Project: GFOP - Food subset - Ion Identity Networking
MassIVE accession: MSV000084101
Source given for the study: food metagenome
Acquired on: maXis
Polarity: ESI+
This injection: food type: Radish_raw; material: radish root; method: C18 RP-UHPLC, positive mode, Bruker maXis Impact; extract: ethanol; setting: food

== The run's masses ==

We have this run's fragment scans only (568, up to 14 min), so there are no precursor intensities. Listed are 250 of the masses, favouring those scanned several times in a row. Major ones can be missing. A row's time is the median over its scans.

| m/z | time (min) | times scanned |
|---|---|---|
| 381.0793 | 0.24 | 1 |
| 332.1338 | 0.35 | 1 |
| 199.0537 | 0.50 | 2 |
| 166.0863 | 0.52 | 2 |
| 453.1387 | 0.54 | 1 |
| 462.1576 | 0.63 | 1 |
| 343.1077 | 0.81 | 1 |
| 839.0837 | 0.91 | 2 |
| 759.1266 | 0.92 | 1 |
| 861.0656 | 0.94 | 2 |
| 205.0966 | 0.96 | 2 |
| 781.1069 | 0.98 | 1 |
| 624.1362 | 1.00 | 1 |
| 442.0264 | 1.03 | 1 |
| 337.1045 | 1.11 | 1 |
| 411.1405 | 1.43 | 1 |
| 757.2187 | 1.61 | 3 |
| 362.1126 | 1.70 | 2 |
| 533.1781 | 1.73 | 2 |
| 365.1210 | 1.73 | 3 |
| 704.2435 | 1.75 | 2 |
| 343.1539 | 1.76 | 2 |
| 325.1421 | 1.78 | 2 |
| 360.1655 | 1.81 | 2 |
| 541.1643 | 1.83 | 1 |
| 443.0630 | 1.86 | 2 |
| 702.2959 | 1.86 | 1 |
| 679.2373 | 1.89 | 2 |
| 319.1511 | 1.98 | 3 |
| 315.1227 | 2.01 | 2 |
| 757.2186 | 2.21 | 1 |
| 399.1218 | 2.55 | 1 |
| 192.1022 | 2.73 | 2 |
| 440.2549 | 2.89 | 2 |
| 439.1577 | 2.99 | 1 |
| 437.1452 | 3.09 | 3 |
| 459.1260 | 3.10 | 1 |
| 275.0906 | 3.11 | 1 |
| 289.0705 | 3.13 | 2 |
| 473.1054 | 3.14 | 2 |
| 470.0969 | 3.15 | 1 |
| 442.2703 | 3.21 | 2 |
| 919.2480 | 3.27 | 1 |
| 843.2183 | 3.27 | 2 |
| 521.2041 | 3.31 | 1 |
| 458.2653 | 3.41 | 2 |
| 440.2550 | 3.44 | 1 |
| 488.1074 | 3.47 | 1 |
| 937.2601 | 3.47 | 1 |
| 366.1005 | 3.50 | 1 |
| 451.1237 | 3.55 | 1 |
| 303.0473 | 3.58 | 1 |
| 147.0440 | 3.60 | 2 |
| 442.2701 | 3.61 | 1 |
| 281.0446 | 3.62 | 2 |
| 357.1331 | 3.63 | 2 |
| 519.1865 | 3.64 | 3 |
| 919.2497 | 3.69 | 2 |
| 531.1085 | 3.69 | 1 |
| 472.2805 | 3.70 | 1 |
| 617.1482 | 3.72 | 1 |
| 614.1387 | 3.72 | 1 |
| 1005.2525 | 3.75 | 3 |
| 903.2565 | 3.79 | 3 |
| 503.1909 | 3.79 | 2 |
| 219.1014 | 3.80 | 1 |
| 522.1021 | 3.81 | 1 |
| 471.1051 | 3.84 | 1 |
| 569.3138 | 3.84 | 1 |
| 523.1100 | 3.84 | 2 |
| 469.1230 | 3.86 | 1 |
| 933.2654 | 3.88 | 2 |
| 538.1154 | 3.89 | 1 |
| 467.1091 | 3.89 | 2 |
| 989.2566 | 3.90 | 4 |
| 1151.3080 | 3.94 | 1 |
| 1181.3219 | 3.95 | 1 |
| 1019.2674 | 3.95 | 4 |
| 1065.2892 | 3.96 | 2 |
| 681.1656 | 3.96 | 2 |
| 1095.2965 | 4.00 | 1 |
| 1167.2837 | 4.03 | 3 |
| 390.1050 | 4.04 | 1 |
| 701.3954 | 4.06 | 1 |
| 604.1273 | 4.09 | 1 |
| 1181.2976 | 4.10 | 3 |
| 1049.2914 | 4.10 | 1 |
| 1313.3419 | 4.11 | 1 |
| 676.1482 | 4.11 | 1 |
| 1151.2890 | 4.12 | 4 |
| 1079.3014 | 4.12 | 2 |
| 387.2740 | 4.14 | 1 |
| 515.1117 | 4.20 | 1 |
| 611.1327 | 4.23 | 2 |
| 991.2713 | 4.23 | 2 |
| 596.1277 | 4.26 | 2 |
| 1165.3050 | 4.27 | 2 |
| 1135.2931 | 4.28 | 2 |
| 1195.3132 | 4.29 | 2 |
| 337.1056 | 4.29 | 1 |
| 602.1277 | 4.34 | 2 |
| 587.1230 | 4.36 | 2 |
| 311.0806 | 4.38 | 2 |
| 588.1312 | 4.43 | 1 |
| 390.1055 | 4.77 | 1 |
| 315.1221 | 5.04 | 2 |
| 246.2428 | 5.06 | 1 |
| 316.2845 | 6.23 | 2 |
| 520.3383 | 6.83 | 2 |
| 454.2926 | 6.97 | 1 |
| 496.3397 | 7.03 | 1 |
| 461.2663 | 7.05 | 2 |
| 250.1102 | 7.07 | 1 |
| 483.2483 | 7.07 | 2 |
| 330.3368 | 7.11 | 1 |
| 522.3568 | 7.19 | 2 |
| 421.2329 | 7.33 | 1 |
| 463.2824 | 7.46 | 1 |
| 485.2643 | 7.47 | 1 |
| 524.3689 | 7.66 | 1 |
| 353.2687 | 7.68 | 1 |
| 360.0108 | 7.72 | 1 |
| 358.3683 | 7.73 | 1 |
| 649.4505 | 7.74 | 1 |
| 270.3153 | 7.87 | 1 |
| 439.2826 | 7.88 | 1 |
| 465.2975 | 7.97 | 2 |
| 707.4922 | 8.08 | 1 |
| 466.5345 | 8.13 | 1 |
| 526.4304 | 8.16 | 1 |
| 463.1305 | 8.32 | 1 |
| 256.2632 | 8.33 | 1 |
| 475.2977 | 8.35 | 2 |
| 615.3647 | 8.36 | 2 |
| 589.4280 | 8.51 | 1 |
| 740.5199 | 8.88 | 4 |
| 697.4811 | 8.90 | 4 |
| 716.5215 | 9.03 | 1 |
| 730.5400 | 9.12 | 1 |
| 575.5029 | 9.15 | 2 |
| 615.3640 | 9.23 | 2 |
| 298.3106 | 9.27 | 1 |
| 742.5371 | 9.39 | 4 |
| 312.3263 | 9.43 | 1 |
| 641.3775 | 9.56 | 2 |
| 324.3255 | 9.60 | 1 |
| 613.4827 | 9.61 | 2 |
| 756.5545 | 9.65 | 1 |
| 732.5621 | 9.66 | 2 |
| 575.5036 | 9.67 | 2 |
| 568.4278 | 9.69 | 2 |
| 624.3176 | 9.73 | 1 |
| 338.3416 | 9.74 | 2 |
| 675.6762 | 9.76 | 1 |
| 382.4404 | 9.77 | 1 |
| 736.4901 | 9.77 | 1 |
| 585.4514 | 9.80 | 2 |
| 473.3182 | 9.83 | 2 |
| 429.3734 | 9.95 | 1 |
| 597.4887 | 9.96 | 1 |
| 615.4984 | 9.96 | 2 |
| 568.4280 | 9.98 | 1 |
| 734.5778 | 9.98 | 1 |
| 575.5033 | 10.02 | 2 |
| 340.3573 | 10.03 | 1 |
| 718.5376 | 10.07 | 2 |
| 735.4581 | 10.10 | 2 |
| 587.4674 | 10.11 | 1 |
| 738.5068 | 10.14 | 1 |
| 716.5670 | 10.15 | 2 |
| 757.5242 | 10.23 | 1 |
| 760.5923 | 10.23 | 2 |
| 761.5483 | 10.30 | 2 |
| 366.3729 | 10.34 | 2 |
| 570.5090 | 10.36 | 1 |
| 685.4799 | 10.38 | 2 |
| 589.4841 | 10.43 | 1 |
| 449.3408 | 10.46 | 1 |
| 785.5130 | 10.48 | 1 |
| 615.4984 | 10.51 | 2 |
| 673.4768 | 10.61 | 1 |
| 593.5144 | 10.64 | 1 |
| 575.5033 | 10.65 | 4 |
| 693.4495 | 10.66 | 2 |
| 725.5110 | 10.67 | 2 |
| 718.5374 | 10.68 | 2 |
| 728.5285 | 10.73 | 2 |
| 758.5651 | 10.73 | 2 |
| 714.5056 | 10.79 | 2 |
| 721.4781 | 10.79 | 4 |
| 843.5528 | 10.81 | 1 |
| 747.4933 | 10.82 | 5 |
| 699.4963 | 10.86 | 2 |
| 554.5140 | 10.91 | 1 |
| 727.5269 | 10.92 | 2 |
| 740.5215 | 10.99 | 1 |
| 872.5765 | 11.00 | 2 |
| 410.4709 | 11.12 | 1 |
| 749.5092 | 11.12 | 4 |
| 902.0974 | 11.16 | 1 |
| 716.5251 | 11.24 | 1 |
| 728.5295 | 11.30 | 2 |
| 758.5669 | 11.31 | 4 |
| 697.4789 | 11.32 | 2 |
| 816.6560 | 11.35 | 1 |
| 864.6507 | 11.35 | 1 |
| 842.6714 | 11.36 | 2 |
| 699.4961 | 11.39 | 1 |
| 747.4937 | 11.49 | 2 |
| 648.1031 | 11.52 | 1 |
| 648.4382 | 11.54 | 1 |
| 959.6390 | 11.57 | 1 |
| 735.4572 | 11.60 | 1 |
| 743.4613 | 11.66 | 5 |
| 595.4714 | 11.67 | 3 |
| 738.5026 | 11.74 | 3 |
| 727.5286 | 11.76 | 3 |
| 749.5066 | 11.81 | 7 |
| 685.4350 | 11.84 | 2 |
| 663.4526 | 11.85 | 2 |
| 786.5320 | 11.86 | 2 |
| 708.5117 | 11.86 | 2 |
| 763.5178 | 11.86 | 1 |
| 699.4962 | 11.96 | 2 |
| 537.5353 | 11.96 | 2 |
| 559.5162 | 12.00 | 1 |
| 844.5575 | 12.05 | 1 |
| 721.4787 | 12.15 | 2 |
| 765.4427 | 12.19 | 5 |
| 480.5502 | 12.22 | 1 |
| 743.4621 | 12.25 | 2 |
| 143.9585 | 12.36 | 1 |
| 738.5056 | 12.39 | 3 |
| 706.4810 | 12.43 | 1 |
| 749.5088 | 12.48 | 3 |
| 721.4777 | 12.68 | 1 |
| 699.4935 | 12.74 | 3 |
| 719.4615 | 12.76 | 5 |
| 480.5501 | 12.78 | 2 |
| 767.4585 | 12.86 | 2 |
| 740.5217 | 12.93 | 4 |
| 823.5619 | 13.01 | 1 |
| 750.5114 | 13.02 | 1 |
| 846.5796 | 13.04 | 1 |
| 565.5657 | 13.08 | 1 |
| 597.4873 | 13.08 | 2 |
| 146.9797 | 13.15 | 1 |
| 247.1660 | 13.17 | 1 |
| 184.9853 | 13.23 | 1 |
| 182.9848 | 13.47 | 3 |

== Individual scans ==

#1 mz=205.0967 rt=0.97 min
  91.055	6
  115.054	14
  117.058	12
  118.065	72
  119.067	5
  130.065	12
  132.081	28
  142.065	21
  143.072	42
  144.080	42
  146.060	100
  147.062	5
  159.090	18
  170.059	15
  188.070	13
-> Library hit: Tryptophan; C11H12N2O2; [M+H]+; NC(Cc1c[nH]c2ccccc12)C(=O)O.
Annotated peaks: 115.054 C9H7+ (C2H6N2O2 lost); 118.065 C8H8N+ (*c1c[nH]c2ccccc12); 130.065 C9H8N+ indolylmethyl (quinolinium); 132.081 C9H10N+ (*Cc1c[nH]c2ccccc12); 142.065 C10H8N+ (CH5NO2 lost); 143.072 C10H9N+•; 144.080 C10H10N+ (CH3NO2 lost); 146.060 C9H8NO+ (C2H5NO lost); 170.059 C11H8NO+ (H2O + NH3 lost); 188.070 C11H10NO2+ (NH3 lost)

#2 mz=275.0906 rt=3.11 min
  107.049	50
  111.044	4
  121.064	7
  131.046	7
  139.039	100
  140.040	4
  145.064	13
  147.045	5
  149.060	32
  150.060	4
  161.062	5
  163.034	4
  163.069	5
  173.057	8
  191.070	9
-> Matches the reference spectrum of Afzelechin. Formula C15H14O5, ion [M+H]+, structure Oc1ccc(C2Oc3cc(O)cc(O)c3CC2O)cc1. Class: Flavonoids.
Annotated peaks: 107.049 C7H7O+ hydroxybenzyl; 111.044 C6H7O2+ (C9H8O3 lost); 121.064 C8H9O+ (C7H6O4 lost); 139.039 C7H7O3+ (C8H8O2 lost); 147.045 C9H7O2+ (C6H8O3 lost); 149.060 C9H9O2+ (C6H6O3 lost); 191.070 C11H11O3+ (C4H4O2 lost)

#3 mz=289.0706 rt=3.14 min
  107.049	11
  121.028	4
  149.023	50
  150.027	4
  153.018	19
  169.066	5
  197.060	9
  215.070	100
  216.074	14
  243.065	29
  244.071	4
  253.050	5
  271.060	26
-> [M+H]+ of C15H12O6; probably Dihydrokaempferol, O=C1c2c(O)cc(O)cc2OC(c2ccc(O)cc2)C1O or a near isomer.
Annotated peaks: 107.049 C7H7O+ (C8H6O5 lost); 121.028 C7H5O2+ (C8H8O4 lost); 149.023 C8H5O3+ (C7H8O3 lost); 153.018 C7H5O4+ (C8H8O2 lost); 169.066 C12H9O+ (C3H4O5 lost); 197.060 C13H9O2+ (C2H4O4 lost); 215.070 C13H11O3+ (C2H2O3 lost); 243.065 C14H11O4+ (CH2O2 lost); 253.050 C15H9O4+ (2 H2O lost); 271.060 C15H11O5+ (H2O lost)

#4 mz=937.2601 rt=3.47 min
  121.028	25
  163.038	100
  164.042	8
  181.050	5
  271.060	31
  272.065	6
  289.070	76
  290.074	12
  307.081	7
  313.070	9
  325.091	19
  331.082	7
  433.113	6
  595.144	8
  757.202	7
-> Tentatively O=C(C=Cc1ccc(O)c(O)c1)OCC1OC(OC2C(OC3=Cc4c(cc(O)cc4OC4OC(CO)C(O)C(O)C4O)OC3c3ccc(O)c(O)c3)OC(CO)C(O)C2O)C(O)C(O)C1O or a related isomer (C42H48O24, [M+H]+).
Annotated peaks: 121.028 C7H5O2+; 163.038 C9H7O3+; 181.050 C9H9O4+; 271.060 C15H11O5+; 289.070 C15H13O6+; 307.081 C15H15O7+; 313.070 C17H13O6+; 325.091 C15H17O8+; 331.082 C17H15O7+; 433.113 C21H21O10+; 595.144 C30H27O13+; 757.202 C29H41O23+ (C13H8O lost)

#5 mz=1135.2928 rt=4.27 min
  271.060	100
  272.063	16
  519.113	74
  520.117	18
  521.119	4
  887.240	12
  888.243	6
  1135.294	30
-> Tentatively O=C(O)CC(=O)OCC1OC(Oc2cc(O)cc3[o+]c(-c4ccc(O)cc4)c(OC4OC(COC(=O)C=Cc5ccc(O)cc5)C(O)C(O)C4OC4OC(COC(=O)C=Cc5ccc(O)cc5)C(O)C(O)C4O)cc23)C(O)C(O)C1O or a related isomer (C54H55O27, [M]+). Class: Flavonoids.
Annotated peaks: 271.060 C15H11O5+; 519.113 C24H23O13+; 887.240 C45H43O19+; 1135.294 C54H55O27+ precursor

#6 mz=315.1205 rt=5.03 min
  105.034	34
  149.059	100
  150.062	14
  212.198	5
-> [M+H]+ of C18H18O5; probably Diethylene glycol dibenzoate, O=C(OCCOCCOC(=O)c1ccccc1)c1ccccc1 or a near isomer.
Annotated peaks: 105.034 C7H5O+; 149.059 C9H9O2+ (C9H10O3 lost)
Candidates for C18H18O5 [M+H]+, with the chance of each: Diethylene glycol dibenzoate, O=C(OCCOCCOC(=O)c1ccccc1)c1ccccc1 0.42; none of these 0.58

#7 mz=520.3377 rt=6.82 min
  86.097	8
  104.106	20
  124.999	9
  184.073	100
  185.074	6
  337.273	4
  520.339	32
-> lysophosphatidylcholine; LPC 18:2; C26H50NO7P; [M+H]+.
Annotated peaks: 86.097 C5H12N+; 104.106 C5H14NO+; 124.999 C2H6O4P+; 184.073 C5H15NO4P+; 337.273 C21H37O3+ (C5H14NO4P lost); 520.339 C26H51NO7P+ precursor

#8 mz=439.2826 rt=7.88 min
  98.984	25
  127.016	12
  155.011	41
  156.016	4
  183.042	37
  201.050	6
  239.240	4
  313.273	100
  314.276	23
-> Tentatively CCCCCCCCCCCCCCCC(=O)OCC(O)COP(=O)(O)OCC or a related isomer (C21H43O7P, [M+H]+).
Annotated peaks: 98.984 H4O4P+; 127.016 C2H8O4P+; 155.011 C3H8O5P+; 183.042 C5H12O5P+; 313.273 C19H37O3+ (C2H7O4P lost)

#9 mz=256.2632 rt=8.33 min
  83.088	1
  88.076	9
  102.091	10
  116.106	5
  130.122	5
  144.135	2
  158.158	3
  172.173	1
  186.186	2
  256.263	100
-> [M+H]+ of C16H33NO; probably Palmitamide, CCCCCCCCCCCCCCCC(N)=O or a near isomer. Class: Fatty Acyls.
Annotated peaks: 88.076 C4H10NO+ (C12H24 lost); 102.091 C5H12NO+ (C11H22 lost); 116.106 C6H14NO+ (C10H20 lost); 130.122 C7H16NO+ (C9H18 lost); 186.186 C11H24NO+ (C5H10 lost); 256.263 C16H34NO+ precursor

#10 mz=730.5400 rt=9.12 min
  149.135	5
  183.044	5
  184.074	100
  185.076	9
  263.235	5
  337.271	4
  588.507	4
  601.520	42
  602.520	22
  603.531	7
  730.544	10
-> Fragments are those of a phosphatidylcholine. Mass fits PC 32:2, C40H76NO8P, as [M+H]+.
Annotated peaks: 183.044 C12H7O2+; 184.074 C5H15NO4P+; 601.520 C39H69O4+; 730.544 C40H77NO8P+ precursor

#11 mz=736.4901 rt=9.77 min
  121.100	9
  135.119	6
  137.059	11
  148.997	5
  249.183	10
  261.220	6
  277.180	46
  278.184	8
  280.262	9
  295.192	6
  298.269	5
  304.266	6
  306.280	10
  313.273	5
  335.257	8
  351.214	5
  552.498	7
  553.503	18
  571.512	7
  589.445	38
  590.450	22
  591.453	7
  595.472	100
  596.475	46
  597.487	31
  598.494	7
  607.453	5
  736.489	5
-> Lipid: PE 36:6 (C41H70NO8P, [M+H]+).
Annotated peaks: 137.059 C8H9O2+; 261.220 C18H29O+; 277.180 C17H25O3+; 280.262 C18H34NO+; 306.280 C20H36NO+; 313.273 C19H37O3+; 335.257 C21H35O3+; 552.498 C34H66NO4+ (C7H5O4P lost); 595.472 C39H63O4+ (C2H8NO4P lost); 597.487 C39H65O4+ (C2H6NO4P lost); 736.489 C41H71NO8P+ precursor

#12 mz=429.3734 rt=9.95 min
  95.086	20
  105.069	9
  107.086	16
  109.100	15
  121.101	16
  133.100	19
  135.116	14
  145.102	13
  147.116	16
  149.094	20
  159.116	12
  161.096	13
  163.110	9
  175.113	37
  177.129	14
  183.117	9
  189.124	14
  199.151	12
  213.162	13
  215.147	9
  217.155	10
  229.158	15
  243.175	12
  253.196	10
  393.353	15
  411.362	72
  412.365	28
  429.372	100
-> Tentatively CCC(CCC(C)C1CCC2C3C(=O)C=C4CC(O)CCC4(C)C3CCC12C)C(C)C or a related isomer (C29H48O2, [M+H]+).
Annotated peaks: 95.086 C7H11+; 105.069 C8H9+; 107.086 C8H11+; 121.101 C9H13+; 133.100 C10H13+; 135.116 C10H15+; 145.102 C11H13+; 147.116 C11H15+; 159.116 C12H15+; 161.096 C11H13O+; 183.117 C14H15+; 229.158 C16H21O+; 243.175 C17H23O+ (C12H26O lost); 393.353 C29H45+ (2 H2O lost); 411.362 C29H47O+ (H2O lost); 429.372 C29H49O2+ precursor
Candidates for C29H48O2 [M+H]+, with the chance of each: CCC(CCC(C)C1CCC2C3C(=O)C=C4CC(O)CCC4(C)C3CCC12C)C(C)C 0.35; CCC(CCC(C)C1CCC2C3C(C=O)=C4CC(O)CCC4(C)C3CCC12C)C(C)C 0.07; Stigmastane-3,6-dione, CCC(CCC(C)C1CCC2C3CC(=O)C4CC(=O)CCC4(C)C3CCC12C)C(C)C 0.05; none of these 0.53

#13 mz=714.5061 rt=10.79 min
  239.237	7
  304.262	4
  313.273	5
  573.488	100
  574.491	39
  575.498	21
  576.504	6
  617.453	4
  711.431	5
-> [M+H]+ of PE 34:3, C39H72NO8P (rule-based lipid annotation).
Annotated peaks: 239.237 C16H31O+; 304.262 C20H34NO+; 313.273 C19H37O3+; 573.488 C37H65O4+ (C2H8NO4P lost); 617.453 C34H66O7P+ (C5H7NO lost)

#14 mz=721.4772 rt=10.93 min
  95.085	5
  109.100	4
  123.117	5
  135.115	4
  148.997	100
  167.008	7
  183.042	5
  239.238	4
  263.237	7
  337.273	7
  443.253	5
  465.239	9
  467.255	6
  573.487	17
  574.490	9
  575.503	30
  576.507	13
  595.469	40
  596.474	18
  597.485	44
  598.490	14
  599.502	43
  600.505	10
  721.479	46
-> [M+Na]+ of C39H71O8P: CCC=CCC=CCC=CCCCCCCCC(=O)OC(COC(=O)CCCCCCCCCCCCCCC)COP(=O)(O)OCC, or an isomer much like it.
Annotated peaks: 95.085 C7H11+; 109.100 C8H13+; 123.117 C9H15+; 148.997 C2H7NaO4P+; 167.008 C2H9NaO5P+; 239.238 C16H31O+; 263.237 C18H31O+; 337.273 C21H37O3+; 465.239 C23H39NaO6P+; 597.485 C37H66NaO4+ (C2H5O4P lost); 599.502 C37H68NaO4+ (C2H3O4P lost); 721.479 C39H71NaO8P+ precursor
Candidates for C39H71O8P [M+Na]+, with the chance of each: CCC=CCC=CCC=CCCCCCCCC(=O)OC(COC(=O)CCCCCCCCCCCCCCC)COP(=O)(O)OCC 0.32; CCCC=CCC=CCCCCCCCC(=O)OC(COC(=O)CCCCCCCC=CCCCCCCCC)COP(=O)(O)OCC 0.04; CCC=CCC=CCC=CCCCCCCCCCC(=O)OC(COC(=O)CCCCCCCCCCCCC)COP(=O)(O)OCC 0.03; none of these 0.61

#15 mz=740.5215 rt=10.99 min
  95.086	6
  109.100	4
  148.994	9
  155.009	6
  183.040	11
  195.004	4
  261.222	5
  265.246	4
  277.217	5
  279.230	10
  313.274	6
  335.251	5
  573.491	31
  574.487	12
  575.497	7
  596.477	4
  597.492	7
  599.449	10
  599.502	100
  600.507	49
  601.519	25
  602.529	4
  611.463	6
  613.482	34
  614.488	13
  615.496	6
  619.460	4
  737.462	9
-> Fragments are those of a phosphatidylethanolamine. Mass fits PE 36:4, C41H74NO8P, as [M+H]+.
Annotated peaks: 95.086 C7H11+; 109.100 C8H13+; 261.222 C18H29O+; 277.217 C18H29O2+; 279.230 C18H31O2+; 313.274 C19H37O3+; 573.491 C40H63NO+•; 599.502 C39H67O4+ (C2H8NO4P lost); 601.519 C39H69O4+ (C2H6NO4P lost); 611.463 C32H68O8P+ (C9H7N lost); 615.496 C39H67O5+ (C2H8NO3P lost)

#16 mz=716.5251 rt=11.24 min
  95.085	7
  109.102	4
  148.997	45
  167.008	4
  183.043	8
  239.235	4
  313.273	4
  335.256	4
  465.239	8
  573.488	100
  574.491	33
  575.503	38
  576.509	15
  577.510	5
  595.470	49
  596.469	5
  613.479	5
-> phosphatidylethanolamine; PE 34:2; C39H74NO8P; [M+H]+.
Annotated peaks: 95.085 C7H11+; 109.102 C8H13+; 183.043 C12H7O2+; 313.273 C19H37O3+; 573.488 C37H65O4+; 575.503 C37H67O4+ (C2H8NO4P lost); 595.470 C32H68O7P+ (C7H7NO lost); 596.469 C38H62NO4+; 613.479 C32H70O8P+ (C7H5N lost)

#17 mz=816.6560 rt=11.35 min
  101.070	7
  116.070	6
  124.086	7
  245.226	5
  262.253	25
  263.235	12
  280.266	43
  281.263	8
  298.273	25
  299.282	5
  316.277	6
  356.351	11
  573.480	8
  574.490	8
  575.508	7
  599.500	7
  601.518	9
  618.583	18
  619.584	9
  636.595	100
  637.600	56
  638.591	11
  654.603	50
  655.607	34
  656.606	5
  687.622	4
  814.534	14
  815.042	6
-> A weak lead: HexCer 40:1;O4, C46H89NO10, [M+H]+.
Annotated peaks: 116.070 C5H10NO2+; 245.226 C18H29+; 262.253 C18H32N+; 263.235 C18H31O+; 298.273 C18H36NO2+; 356.351 C22H46NO2+; 618.583 C40H76NO3+ (C6H14O7 lost); 636.595 C40H78NO4+ (C6H12O6 lost); 654.603 C40H80NO5+ (C6H10O5 lost)

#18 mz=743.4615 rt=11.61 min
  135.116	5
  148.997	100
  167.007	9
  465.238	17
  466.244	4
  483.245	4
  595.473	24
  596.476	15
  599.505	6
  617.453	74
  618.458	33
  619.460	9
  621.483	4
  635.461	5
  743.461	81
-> Tentatively CCC=CCC=CCC=CCCCCCCCC(=O)OCC(COP(=O)(O)OCC)OC(=O)CCCCCCCC=CCC=CCC=CCC or a related isomer (C41H69O8P, [M+Na]+). Class: Glycerophospholipids.
Annotated peaks: 135.116 C10H15+; 148.997 C2H7NaO4P+; 595.473 C39H63O4+ (C2H6NaO4P lost); 596.476 C37H65NaO4+•; 599.505 C39H67O4+ (C2H2NaO4P lost); 621.483 C39H66NaO4+ (C2H3O4P lost); 635.461 C39H64NaO5+ (C2H5O3P lost); 743.461 C41H69NaO8P+ precursor

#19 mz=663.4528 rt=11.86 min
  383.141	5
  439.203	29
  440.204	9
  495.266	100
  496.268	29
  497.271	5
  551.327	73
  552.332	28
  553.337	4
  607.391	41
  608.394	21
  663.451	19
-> [M+H]+ of Tris(2,4-di-tert-butylphenyl)phosphate (C42H63O4P); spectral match. CC(C)(C)c1ccc(OP(=O)(Oc2ccc(C(C)(C)C)cc2C(C)(C)C)Oc2ccc(C(C)(C)C)cc2C(C)(C)C)c(C(C)(C)C)c1.
Annotated peaks: 383.141 C22H24O4P+; 439.203 C26H32O4P+; 495.266 C30H40O4P+ (C12H24 lost); 551.327 C34H48O4P+ (C8H16 lost); 607.391 C38H56O4P+ (C4H8 lost); 663.451 C42H64O4P+ precursor

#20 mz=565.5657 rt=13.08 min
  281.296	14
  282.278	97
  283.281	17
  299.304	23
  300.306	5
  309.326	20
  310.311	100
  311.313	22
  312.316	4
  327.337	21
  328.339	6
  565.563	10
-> [M+H]+ of C36H72N2O2; probably N-[2-(hexadecanoylamino)ethyl]octadecanamide, CCCCCCCCCCCCCCCCCC(=O)NCCNC(=O)CCCCCCCCCCCCCCC or a near isomer. Class: Fatty Acyls.
Annotated peaks: 281.296 C18H37N2+; 282.278 C18H36NO+; 299.304 C18H39N2O+; 309.326 C20H41N2+; 310.311 C20H40NO+; 327.337 C20H43N2O+; 565.563 C36H73N2O2+ precursor

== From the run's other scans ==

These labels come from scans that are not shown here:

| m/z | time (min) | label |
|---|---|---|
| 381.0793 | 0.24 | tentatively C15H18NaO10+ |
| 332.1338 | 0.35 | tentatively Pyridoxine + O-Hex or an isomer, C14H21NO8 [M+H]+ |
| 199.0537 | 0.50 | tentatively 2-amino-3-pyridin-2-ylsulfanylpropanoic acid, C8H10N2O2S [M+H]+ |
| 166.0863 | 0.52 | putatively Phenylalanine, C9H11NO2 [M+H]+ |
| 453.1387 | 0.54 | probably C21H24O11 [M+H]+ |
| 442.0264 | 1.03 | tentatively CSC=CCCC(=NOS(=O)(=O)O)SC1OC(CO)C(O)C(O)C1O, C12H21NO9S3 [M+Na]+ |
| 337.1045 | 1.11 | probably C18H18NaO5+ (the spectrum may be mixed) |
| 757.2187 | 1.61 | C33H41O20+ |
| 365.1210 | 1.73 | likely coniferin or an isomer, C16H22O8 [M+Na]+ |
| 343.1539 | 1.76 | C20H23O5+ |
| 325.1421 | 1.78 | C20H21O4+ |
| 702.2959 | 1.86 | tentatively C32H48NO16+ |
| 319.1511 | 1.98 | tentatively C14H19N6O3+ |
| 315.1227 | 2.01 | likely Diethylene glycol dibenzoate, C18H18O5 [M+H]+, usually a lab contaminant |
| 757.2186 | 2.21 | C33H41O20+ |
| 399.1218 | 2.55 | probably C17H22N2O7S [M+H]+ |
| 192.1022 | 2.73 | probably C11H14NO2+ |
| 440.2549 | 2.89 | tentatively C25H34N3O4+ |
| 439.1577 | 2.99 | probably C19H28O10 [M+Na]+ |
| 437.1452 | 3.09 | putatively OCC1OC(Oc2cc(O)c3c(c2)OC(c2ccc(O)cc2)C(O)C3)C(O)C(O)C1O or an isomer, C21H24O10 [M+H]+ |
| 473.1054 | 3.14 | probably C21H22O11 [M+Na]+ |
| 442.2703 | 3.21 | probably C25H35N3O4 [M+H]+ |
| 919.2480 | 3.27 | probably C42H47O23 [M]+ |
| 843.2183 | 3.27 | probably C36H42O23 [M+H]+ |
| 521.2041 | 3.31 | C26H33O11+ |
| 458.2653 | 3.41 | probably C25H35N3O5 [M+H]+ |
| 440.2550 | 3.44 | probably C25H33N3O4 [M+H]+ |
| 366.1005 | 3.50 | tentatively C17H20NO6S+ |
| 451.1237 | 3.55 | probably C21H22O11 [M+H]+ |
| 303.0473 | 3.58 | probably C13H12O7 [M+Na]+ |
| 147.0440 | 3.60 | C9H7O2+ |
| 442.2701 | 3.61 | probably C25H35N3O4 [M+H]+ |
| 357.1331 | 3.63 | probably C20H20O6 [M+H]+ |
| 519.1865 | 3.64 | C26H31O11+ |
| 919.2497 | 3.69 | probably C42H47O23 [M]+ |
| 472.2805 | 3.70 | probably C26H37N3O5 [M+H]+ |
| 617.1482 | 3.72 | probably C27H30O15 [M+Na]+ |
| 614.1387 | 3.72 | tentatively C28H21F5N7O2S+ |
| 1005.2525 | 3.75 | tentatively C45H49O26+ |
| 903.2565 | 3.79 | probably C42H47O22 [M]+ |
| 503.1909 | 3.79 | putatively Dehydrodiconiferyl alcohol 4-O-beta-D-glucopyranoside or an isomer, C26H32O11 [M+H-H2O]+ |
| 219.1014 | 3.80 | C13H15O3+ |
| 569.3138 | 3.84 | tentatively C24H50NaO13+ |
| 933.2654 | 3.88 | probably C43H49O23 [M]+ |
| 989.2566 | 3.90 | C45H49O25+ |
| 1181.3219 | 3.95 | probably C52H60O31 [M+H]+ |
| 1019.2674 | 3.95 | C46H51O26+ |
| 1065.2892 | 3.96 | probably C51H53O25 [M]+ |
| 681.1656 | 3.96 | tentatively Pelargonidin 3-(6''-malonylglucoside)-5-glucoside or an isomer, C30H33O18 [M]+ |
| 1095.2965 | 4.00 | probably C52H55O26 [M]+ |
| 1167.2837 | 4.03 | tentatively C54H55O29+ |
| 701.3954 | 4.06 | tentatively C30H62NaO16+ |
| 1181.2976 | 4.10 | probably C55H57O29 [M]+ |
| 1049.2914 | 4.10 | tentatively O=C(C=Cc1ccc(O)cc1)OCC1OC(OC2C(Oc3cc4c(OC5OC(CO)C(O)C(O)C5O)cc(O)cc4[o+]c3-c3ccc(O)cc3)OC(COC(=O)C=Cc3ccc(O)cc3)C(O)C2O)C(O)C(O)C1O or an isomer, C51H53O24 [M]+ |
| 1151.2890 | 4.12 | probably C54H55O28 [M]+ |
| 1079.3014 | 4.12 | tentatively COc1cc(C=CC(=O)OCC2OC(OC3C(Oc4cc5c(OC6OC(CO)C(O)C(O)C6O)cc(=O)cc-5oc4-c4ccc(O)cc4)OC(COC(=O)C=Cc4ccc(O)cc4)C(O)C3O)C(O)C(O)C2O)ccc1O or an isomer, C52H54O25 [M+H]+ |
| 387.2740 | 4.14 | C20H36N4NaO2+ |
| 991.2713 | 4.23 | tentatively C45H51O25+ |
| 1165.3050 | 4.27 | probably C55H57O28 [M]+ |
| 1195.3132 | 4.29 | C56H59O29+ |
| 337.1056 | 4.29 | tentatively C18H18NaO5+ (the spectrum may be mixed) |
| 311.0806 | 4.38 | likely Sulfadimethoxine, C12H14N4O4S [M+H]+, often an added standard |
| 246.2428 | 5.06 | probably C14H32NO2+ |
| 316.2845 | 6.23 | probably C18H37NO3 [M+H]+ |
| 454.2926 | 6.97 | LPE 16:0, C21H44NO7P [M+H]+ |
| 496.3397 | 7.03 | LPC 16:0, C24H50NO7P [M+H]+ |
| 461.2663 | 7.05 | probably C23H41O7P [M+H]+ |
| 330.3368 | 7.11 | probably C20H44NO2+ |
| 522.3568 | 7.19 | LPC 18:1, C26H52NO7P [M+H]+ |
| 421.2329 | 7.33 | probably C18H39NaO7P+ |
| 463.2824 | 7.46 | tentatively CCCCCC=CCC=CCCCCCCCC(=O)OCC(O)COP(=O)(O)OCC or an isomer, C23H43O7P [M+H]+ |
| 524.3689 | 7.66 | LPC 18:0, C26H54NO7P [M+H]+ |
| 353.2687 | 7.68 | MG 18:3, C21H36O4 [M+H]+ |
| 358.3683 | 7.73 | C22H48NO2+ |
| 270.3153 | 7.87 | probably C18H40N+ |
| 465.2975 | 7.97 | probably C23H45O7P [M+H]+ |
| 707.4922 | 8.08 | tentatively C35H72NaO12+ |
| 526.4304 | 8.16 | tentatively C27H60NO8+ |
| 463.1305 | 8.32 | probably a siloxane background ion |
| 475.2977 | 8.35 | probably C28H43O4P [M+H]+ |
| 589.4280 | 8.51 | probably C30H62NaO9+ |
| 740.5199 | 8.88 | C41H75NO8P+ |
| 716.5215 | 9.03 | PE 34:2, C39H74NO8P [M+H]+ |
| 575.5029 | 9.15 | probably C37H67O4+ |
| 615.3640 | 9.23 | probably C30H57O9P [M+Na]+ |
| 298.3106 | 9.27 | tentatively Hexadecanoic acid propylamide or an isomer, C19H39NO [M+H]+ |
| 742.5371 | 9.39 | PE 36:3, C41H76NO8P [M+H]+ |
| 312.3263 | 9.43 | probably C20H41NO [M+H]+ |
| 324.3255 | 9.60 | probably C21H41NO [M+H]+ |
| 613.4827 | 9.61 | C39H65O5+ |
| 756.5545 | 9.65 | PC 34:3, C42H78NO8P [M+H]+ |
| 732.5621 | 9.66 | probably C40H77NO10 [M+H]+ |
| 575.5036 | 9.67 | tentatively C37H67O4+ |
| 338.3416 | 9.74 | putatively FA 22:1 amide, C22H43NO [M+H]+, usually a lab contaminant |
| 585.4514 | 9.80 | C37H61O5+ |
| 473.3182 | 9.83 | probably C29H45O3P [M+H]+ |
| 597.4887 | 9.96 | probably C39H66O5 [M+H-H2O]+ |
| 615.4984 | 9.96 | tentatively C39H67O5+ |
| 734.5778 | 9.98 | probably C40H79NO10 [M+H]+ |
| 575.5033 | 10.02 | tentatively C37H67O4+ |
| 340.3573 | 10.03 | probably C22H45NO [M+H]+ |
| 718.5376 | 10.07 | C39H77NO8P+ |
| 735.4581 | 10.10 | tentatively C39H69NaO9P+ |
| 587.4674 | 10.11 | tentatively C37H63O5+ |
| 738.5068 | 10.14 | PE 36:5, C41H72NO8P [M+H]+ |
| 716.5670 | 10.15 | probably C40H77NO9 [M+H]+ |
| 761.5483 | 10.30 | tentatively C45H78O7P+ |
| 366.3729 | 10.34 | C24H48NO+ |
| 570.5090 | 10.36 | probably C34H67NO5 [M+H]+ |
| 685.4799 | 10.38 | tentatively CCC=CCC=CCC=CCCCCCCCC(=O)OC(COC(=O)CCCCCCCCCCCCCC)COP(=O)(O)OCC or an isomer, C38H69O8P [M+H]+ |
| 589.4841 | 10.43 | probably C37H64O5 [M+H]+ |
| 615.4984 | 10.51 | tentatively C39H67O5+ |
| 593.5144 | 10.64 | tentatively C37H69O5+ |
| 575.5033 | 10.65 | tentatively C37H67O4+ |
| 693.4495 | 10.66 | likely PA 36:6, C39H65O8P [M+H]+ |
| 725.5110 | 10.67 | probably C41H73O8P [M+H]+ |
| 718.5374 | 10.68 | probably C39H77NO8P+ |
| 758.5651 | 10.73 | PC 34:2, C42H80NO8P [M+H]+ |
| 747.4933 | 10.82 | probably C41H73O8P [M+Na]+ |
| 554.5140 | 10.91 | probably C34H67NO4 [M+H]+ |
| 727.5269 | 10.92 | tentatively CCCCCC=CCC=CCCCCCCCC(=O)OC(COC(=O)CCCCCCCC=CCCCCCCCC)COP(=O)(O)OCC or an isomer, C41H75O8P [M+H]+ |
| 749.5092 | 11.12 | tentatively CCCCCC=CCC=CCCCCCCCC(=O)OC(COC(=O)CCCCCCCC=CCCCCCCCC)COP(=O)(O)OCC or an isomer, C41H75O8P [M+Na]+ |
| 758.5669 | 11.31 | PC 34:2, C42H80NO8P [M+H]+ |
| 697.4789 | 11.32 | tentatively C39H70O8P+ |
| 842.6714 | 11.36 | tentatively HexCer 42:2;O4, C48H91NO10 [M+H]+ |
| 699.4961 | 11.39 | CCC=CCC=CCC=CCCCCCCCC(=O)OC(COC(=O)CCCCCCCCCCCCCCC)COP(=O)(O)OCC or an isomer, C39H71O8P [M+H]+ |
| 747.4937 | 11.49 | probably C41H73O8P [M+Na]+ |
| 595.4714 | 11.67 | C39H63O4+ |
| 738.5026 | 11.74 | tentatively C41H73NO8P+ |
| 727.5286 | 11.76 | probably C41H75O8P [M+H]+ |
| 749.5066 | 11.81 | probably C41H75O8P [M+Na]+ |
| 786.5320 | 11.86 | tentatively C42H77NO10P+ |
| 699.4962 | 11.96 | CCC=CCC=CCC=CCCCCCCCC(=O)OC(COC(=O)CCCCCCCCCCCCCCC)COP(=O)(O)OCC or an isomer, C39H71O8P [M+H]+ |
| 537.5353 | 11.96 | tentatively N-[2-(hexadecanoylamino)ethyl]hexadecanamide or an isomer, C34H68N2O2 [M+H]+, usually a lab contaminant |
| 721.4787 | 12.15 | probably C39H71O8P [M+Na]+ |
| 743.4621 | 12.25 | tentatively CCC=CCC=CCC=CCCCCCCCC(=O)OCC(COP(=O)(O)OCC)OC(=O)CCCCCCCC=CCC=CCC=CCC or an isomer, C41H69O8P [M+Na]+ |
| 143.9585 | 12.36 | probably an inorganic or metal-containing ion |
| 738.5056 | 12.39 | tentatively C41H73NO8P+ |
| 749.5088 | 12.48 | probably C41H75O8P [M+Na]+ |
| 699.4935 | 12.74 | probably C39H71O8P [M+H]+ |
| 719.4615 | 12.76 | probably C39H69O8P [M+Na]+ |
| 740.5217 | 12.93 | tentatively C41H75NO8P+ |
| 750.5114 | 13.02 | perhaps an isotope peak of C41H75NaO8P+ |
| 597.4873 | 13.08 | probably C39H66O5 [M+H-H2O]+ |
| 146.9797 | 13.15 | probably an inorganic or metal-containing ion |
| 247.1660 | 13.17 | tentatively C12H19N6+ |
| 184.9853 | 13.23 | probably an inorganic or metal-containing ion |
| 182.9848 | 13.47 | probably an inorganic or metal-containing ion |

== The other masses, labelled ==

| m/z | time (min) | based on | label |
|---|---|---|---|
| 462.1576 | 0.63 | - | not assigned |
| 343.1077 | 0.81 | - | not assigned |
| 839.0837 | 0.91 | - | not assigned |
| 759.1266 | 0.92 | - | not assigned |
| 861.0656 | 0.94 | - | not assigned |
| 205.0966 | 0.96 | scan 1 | putatively Tryptophan, C11H12N2O2 [M+H]+ |
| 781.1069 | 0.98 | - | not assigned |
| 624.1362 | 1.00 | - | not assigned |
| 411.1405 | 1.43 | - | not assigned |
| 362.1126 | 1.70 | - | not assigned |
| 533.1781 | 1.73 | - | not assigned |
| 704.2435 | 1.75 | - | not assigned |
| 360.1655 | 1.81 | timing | probably [M+NH4]+ of the molecule that gives 365.1210 (likely coniferin or an isomer) |
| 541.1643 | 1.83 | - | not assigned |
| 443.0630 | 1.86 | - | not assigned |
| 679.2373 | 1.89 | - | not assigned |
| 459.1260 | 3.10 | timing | probably [M+Na]+ of the molecule that gives 437.1452 (C21H24O10) |
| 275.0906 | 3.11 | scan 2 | putatively Afzelechin, C15H14O5 [M+H]+ |
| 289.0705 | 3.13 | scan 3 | likely Dihydrokaempferol or an isomer, C15H12O6 [M+H]+ |
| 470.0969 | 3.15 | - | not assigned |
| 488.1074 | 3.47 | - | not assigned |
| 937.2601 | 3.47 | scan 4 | tentatively O=C(C=Cc1ccc(O)c(O)c1)OCC1OC(OC2C(OC3=Cc4c(cc(O)cc4OC4OC(CO)C(O)C(O)C4O)OC3c3ccc(O)c(O)c3)OC(CO)C(O)C2O)C(O)C(O)C1O or an isomer, C42H48O24 [M+H]+ |
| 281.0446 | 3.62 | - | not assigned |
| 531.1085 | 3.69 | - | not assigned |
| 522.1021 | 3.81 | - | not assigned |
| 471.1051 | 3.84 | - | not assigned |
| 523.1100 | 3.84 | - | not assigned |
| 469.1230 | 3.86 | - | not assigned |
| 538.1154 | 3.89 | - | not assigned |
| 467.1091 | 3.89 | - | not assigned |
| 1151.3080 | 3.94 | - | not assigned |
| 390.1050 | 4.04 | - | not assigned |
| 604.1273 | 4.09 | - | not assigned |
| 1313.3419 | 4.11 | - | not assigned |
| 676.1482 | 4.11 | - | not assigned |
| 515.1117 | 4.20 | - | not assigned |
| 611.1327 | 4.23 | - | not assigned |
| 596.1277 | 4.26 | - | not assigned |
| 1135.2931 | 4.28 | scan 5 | tentatively O=C(O)CC(=O)OCC1OC(Oc2cc(O)cc3[o+]c(-c4ccc(O)cc4)c(OC4OC(COC(=O)C=Cc5ccc(O)cc5)C(O)C(O)C4OC4OC(COC(=O)C=Cc5ccc(O)cc5)C(O)C(O)C4O)cc23)C(O)C(O)C1O or an isomer, C54H55O27 [M]+ |
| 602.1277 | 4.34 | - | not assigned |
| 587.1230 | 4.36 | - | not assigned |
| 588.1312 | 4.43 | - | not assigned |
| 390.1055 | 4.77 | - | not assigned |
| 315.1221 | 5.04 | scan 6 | likely Diethylene glycol dibenzoate or an isomer, C18H18O5 [M+H]+, usually a lab contaminant |
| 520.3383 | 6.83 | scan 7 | LPC 18:2, C26H50NO7P [M+H]+ |
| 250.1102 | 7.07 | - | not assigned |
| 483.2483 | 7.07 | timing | probably [M+Na]+ of the molecule that gives 461.2663 (C23H41O7P) |
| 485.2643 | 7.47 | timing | probably [M+Na]+ of the molecule that gives 463.2824 (tentatively CCCCCC=CCC=CCCCCCCCC(=O)OCC(O)COP(=O)(O)OCC or an isomer) |
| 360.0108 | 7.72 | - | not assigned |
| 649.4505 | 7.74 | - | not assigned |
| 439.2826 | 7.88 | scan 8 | tentatively CCCCCCCCCCCCCCCC(=O)OCC(O)COP(=O)(O)OCC or an isomer, C21H43O7P [M+H]+ |
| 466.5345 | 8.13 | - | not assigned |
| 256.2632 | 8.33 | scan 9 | likely Palmitamide or an isomer, C16H33NO [M+H]+, usually a lab contaminant |
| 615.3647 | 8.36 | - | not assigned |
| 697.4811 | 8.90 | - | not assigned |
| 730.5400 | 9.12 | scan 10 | PC 32:2, C40H76NO8P [M+H]+ |
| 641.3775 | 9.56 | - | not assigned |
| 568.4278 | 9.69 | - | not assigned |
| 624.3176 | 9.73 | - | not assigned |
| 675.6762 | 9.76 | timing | probably [2M+H]+ of the molecule that gives 338.3416 (putatively FA 22:1 amide), usually a lab contaminant |
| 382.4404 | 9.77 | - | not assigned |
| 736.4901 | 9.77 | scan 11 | PE 36:6, C41H70NO8P [M+H]+ |
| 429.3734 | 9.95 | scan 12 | tentatively CCC(CCC(C)C1CCC2C3C(=O)C=C4CC(O)CCC4(C)C3CCC12C)C(C)C or an isomer, C29H48O2 [M+H]+ |
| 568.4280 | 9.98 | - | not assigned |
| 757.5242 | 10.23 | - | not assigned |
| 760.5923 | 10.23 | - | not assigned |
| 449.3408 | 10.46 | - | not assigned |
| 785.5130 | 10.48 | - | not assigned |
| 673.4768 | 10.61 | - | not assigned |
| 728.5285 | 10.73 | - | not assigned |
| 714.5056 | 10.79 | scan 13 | PE 34:3, C39H72NO8P [M+H]+ |
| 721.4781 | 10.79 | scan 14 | CCC=CCC=CCC=CCCCCCCCC(=O)OC(COC(=O)CCCCCCCCCCCCCCC)COP(=O)(O)OCC or an isomer, C39H71O8P [M+Na]+ |
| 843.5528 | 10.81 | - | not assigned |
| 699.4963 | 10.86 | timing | probably [M+H]+ of the molecule that gives 721.4781 (C39H71O8P) |
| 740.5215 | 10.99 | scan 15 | PE 36:4, C41H74NO8P [M+H]+ |
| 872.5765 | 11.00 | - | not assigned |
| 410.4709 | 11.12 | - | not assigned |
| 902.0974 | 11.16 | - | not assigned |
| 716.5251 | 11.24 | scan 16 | PE 34:2, C39H74NO8P [M+H]+ |
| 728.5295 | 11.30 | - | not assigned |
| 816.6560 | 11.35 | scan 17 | tentatively HexCer 40:1;O4, C46H89NO10 [M+H]+ |
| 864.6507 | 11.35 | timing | probably [M+Na]+ of the molecule that gives 842.6714 (tentatively HexCer 42:2;O4) |
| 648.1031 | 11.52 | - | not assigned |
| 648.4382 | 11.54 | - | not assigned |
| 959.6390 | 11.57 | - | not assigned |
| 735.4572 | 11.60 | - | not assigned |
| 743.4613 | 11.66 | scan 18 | tentatively CCC=CCC=CCC=CCCCCCCCC(=O)OCC(COP(=O)(O)OCC)OC(=O)CCCCCCCC=CCC=CCC=CCC or an isomer, C41H69O8P [M+Na]+ |
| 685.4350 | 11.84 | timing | probably [M+Na]+ of the molecule that gives 663.4526 (putatively Tris(2,4-di-tert-butylphenyl)phosphate), usually a lab contaminant |
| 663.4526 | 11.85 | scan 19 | putatively Tris(2,4-di-tert-butylphenyl)phosphate, C42H63O4P [M+H]+, usually a lab contaminant |
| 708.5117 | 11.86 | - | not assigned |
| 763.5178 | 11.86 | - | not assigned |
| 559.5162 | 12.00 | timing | probably [M+Na]+ of the molecule that gives 537.5353 (tentatively N-[2-(hexadecanoylamino)ethyl]hexadecanamide or an isomer), usually a lab contaminant |
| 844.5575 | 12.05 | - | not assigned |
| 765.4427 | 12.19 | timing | probably [M+2Na-H]+ of the molecule that gives 743.4621 (C41H69O8P) |
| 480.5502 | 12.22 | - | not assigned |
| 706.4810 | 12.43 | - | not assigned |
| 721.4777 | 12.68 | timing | probably [M+Na]+ of the molecule that gives 699.4935 (C39H71O8P) |
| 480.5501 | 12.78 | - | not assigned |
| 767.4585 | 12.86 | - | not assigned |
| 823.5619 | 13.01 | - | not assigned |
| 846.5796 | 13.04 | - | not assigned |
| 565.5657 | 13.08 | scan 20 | likely N-[2-(hexadecanoylamino)ethyl]octadecanamide or an isomer, C36H72N2O2 [M+H]+, usually a lab contaminant |

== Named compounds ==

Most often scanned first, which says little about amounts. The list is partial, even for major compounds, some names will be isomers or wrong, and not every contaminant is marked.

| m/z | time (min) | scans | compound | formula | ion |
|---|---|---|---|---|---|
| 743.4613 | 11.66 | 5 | tentatively CCC=CCC=CCC=CCCCCCCCC(=O)OCC(COP(=O)(O)OCC)OC(=O)CCCCCCCC=CCC=CCC=CCC or an isomer | C41H69O8P | [M+Na]+ |
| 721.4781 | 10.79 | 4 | CCC=CCC=CCC=CCCCCCCCC(=O)OC(COC(=O)CCCCCCCCCCCCCCC)COP(=O)(O)OCC or an isomer | C39H71O8P | [M+Na]+ |
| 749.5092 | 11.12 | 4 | tentatively CCCCCC=CCC=CCCCCCCCC(=O)OC(COC(=O)CCCCCCCC=CCCCCCCCC)COP(=O)(O)OCC or an isomer | C41H75O8P | [M+Na]+ |
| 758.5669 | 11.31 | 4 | PC 34:2 | C42H80NO8P | [M+H]+ |
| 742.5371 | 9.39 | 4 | PE 36:3 | C41H76NO8P | [M+H]+ |
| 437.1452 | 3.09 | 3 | putatively OCC1OC(Oc2cc(O)c3c(c2)OC(c2ccc(O)cc2)C(O)C3)C(O)C(O)C1O or an isomer | C21H24O10 | [M+H]+ |
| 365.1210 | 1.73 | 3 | likely coniferin or an isomer | C16H22O8 | [M+Na]+ |
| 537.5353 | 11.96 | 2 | tentatively N-[2-(hexadecanoylamino)ethyl]hexadecanamide or an isomer, usually a lab contaminant | C34H68N2O2 | [M+H]+ |
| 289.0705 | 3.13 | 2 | likely Dihydrokaempferol or an isomer | C15H12O6 | [M+H]+ |
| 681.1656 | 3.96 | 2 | tentatively Pelargonidin 3-(6''-malonylglucoside)-5-glucoside or an isomer | C30H33O18 | [M]+ |
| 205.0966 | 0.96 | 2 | putatively Tryptophan | C11H12N2O2 | [M+H]+ |
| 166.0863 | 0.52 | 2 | putatively Phenylalanine | C9H11NO2 | [M+H]+ |
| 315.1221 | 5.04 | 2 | likely Diethylene glycol dibenzoate or an isomer, usually a lab contaminant | C18H18O5 | [M+H]+ |
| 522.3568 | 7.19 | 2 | LPC 18:1 | C26H52NO7P | [M+H]+ |
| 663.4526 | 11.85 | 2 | putatively Tris(2,4-di-tert-butylphenyl)phosphate, usually a lab contaminant | C42H63O4P | [M+H]+ |
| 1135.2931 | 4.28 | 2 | tentatively O=C(O)CC(=O)OCC1OC(Oc2cc(O)cc3[o+]c(-c4ccc(O)cc4)c(OC4OC(COC(=O)C=Cc5ccc(O)cc5)C(O)C(O)C4OC4OC(COC(=O)C=Cc5ccc(O)cc5)C(O)C(O)C4O)cc23)C(O)C(O)C1O or an isomer | C54H55O27 | [M]+ |
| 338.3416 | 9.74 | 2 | putatively FA 22:1 amide, usually a lab contaminant | C22H43NO | [M+H]+ |
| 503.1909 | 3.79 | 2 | putatively Dehydrodiconiferyl alcohol 4-O-beta-D-glucopyranoside or an isomer | C26H32O11 | [M+H-H2O]+ |
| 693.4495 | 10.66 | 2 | likely PA 36:6 | C39H65O8P | [M+H]+ |
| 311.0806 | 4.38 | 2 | likely Sulfadimethoxine, often an added standard | C12H14N4O4S | [M+H]+ |
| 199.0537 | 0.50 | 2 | tentatively 2-amino-3-pyridin-2-ylsulfanylpropanoic acid | C8H10N2O2S | [M+H]+ |
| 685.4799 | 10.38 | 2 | tentatively CCC=CCC=CCC=CCCCCCCCC(=O)OC(COC(=O)CCCCCCCCCCCCCC)COP(=O)(O)OCC or an isomer | C38H69O8P | [M+H]+ |
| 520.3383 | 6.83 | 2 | LPC 18:2 | C26H50NO7P | [M+H]+ |
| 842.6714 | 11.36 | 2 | tentatively HexCer 42:2;O4 | C48H91NO10 | [M+H]+ |
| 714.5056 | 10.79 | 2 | PE 34:3 | C39H72NO8P | [M+H]+ |
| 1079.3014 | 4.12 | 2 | tentatively COc1cc(C=CC(=O)OCC2OC(OC3C(Oc4cc5c(OC6OC(CO)C(O)C(O)C6O)cc(=O)cc-5oc4-c4ccc(O)cc4)OC(COC(=O)C=Cc4ccc(O)cc4)C(O)C3O)C(O)C(O)C2O)ccc1O or an isomer | C52H54O25 | [M+H]+ |
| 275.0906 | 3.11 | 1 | putatively Afzelechin | C15H14O5 | [M+H]+ |
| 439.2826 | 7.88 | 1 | tentatively CCCCCCCCCCCCCCCC(=O)OCC(O)COP(=O)(O)OCC or an isomer | C21H43O7P | [M+H]+ |
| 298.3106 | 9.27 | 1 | tentatively Hexadecanoic acid propylamide or an isomer | C19H39NO | [M+H]+ |
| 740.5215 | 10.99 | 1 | PE 36:4 | C41H74NO8P | [M+H]+ |
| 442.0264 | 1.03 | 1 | tentatively CSC=CCCC(=NOS(=O)(=O)O)SC1OC(CO)C(O)C(O)C1O | C12H21NO9S3 | [M+Na]+ |
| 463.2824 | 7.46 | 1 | tentatively CCCCCC=CCC=CCCCCCCCC(=O)OCC(O)COP(=O)(O)OCC or an isomer | C23H43O7P | [M+H]+ |
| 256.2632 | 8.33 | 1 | likely Palmitamide or an isomer, usually a lab contaminant | C16H33NO | [M+H]+ |
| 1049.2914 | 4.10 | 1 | tentatively O=C(C=Cc1ccc(O)cc1)OCC1OC(OC2C(Oc3cc4c(OC5OC(CO)C(O)C(O)C5O)cc(O)cc4[o+]c3-c3ccc(O)cc3)OC(COC(=O)C=Cc3ccc(O)cc3)C(O)C2O)C(O)C(O)C1O or an isomer | C51H53O24 | [M]+ |
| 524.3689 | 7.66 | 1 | LPC 18:0 | C26H54NO7P | [M+H]+ |
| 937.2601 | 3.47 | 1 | tentatively O=C(C=Cc1ccc(O)c(O)c1)OCC1OC(OC2C(OC3=Cc4c(cc(O)cc4OC4OC(CO)C(O)C(O)C4O)OC3c3ccc(O)c(O)c3)OC(CO)C(O)C2O)C(O)C(O)C1O or an isomer | C42H48O24 | [M+H]+ |
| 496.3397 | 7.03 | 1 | LPC 16:0 | C24H50NO7P | [M+H]+ |
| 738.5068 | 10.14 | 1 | PE 36:5 | C41H72NO8P | [M+H]+ |
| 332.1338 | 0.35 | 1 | tentatively Pyridoxine + O-Hex or an isomer | C14H21NO8 | [M+H]+ |
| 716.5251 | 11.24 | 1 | PE 34:2 | C39H74NO8P | [M+H]+ |
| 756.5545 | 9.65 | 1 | PC 34:3 | C42H78NO8P | [M+H]+ |
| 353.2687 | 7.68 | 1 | MG 18:3 | C21H36O4 | [M+H]+ |
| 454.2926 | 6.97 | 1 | LPE 16:0 | C21H44NO7P | [M+H]+ |
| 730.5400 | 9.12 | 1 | PC 32:2 | C40H76NO8P | [M+H]+ |
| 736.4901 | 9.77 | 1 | PE 36:6 | C41H70NO8P | [M+H]+ |
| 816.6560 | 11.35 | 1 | tentatively HexCer 40:1;O4 | C46H89NO10 | [M+H]+ |
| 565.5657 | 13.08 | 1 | likely N-[2-(hexadecanoylamino)ethyl]octadecanamide or an isomer, usually a lab contaminant | C36H72N2O2 | [M+H]+ |
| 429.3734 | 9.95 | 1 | tentatively CCC(CCC(C)C1CCC2C3C(=O)C=C4CC(O)CCC4(C)C3CCC12C)C(C)C or an isomer | C29H48O2 | [M+H]+ |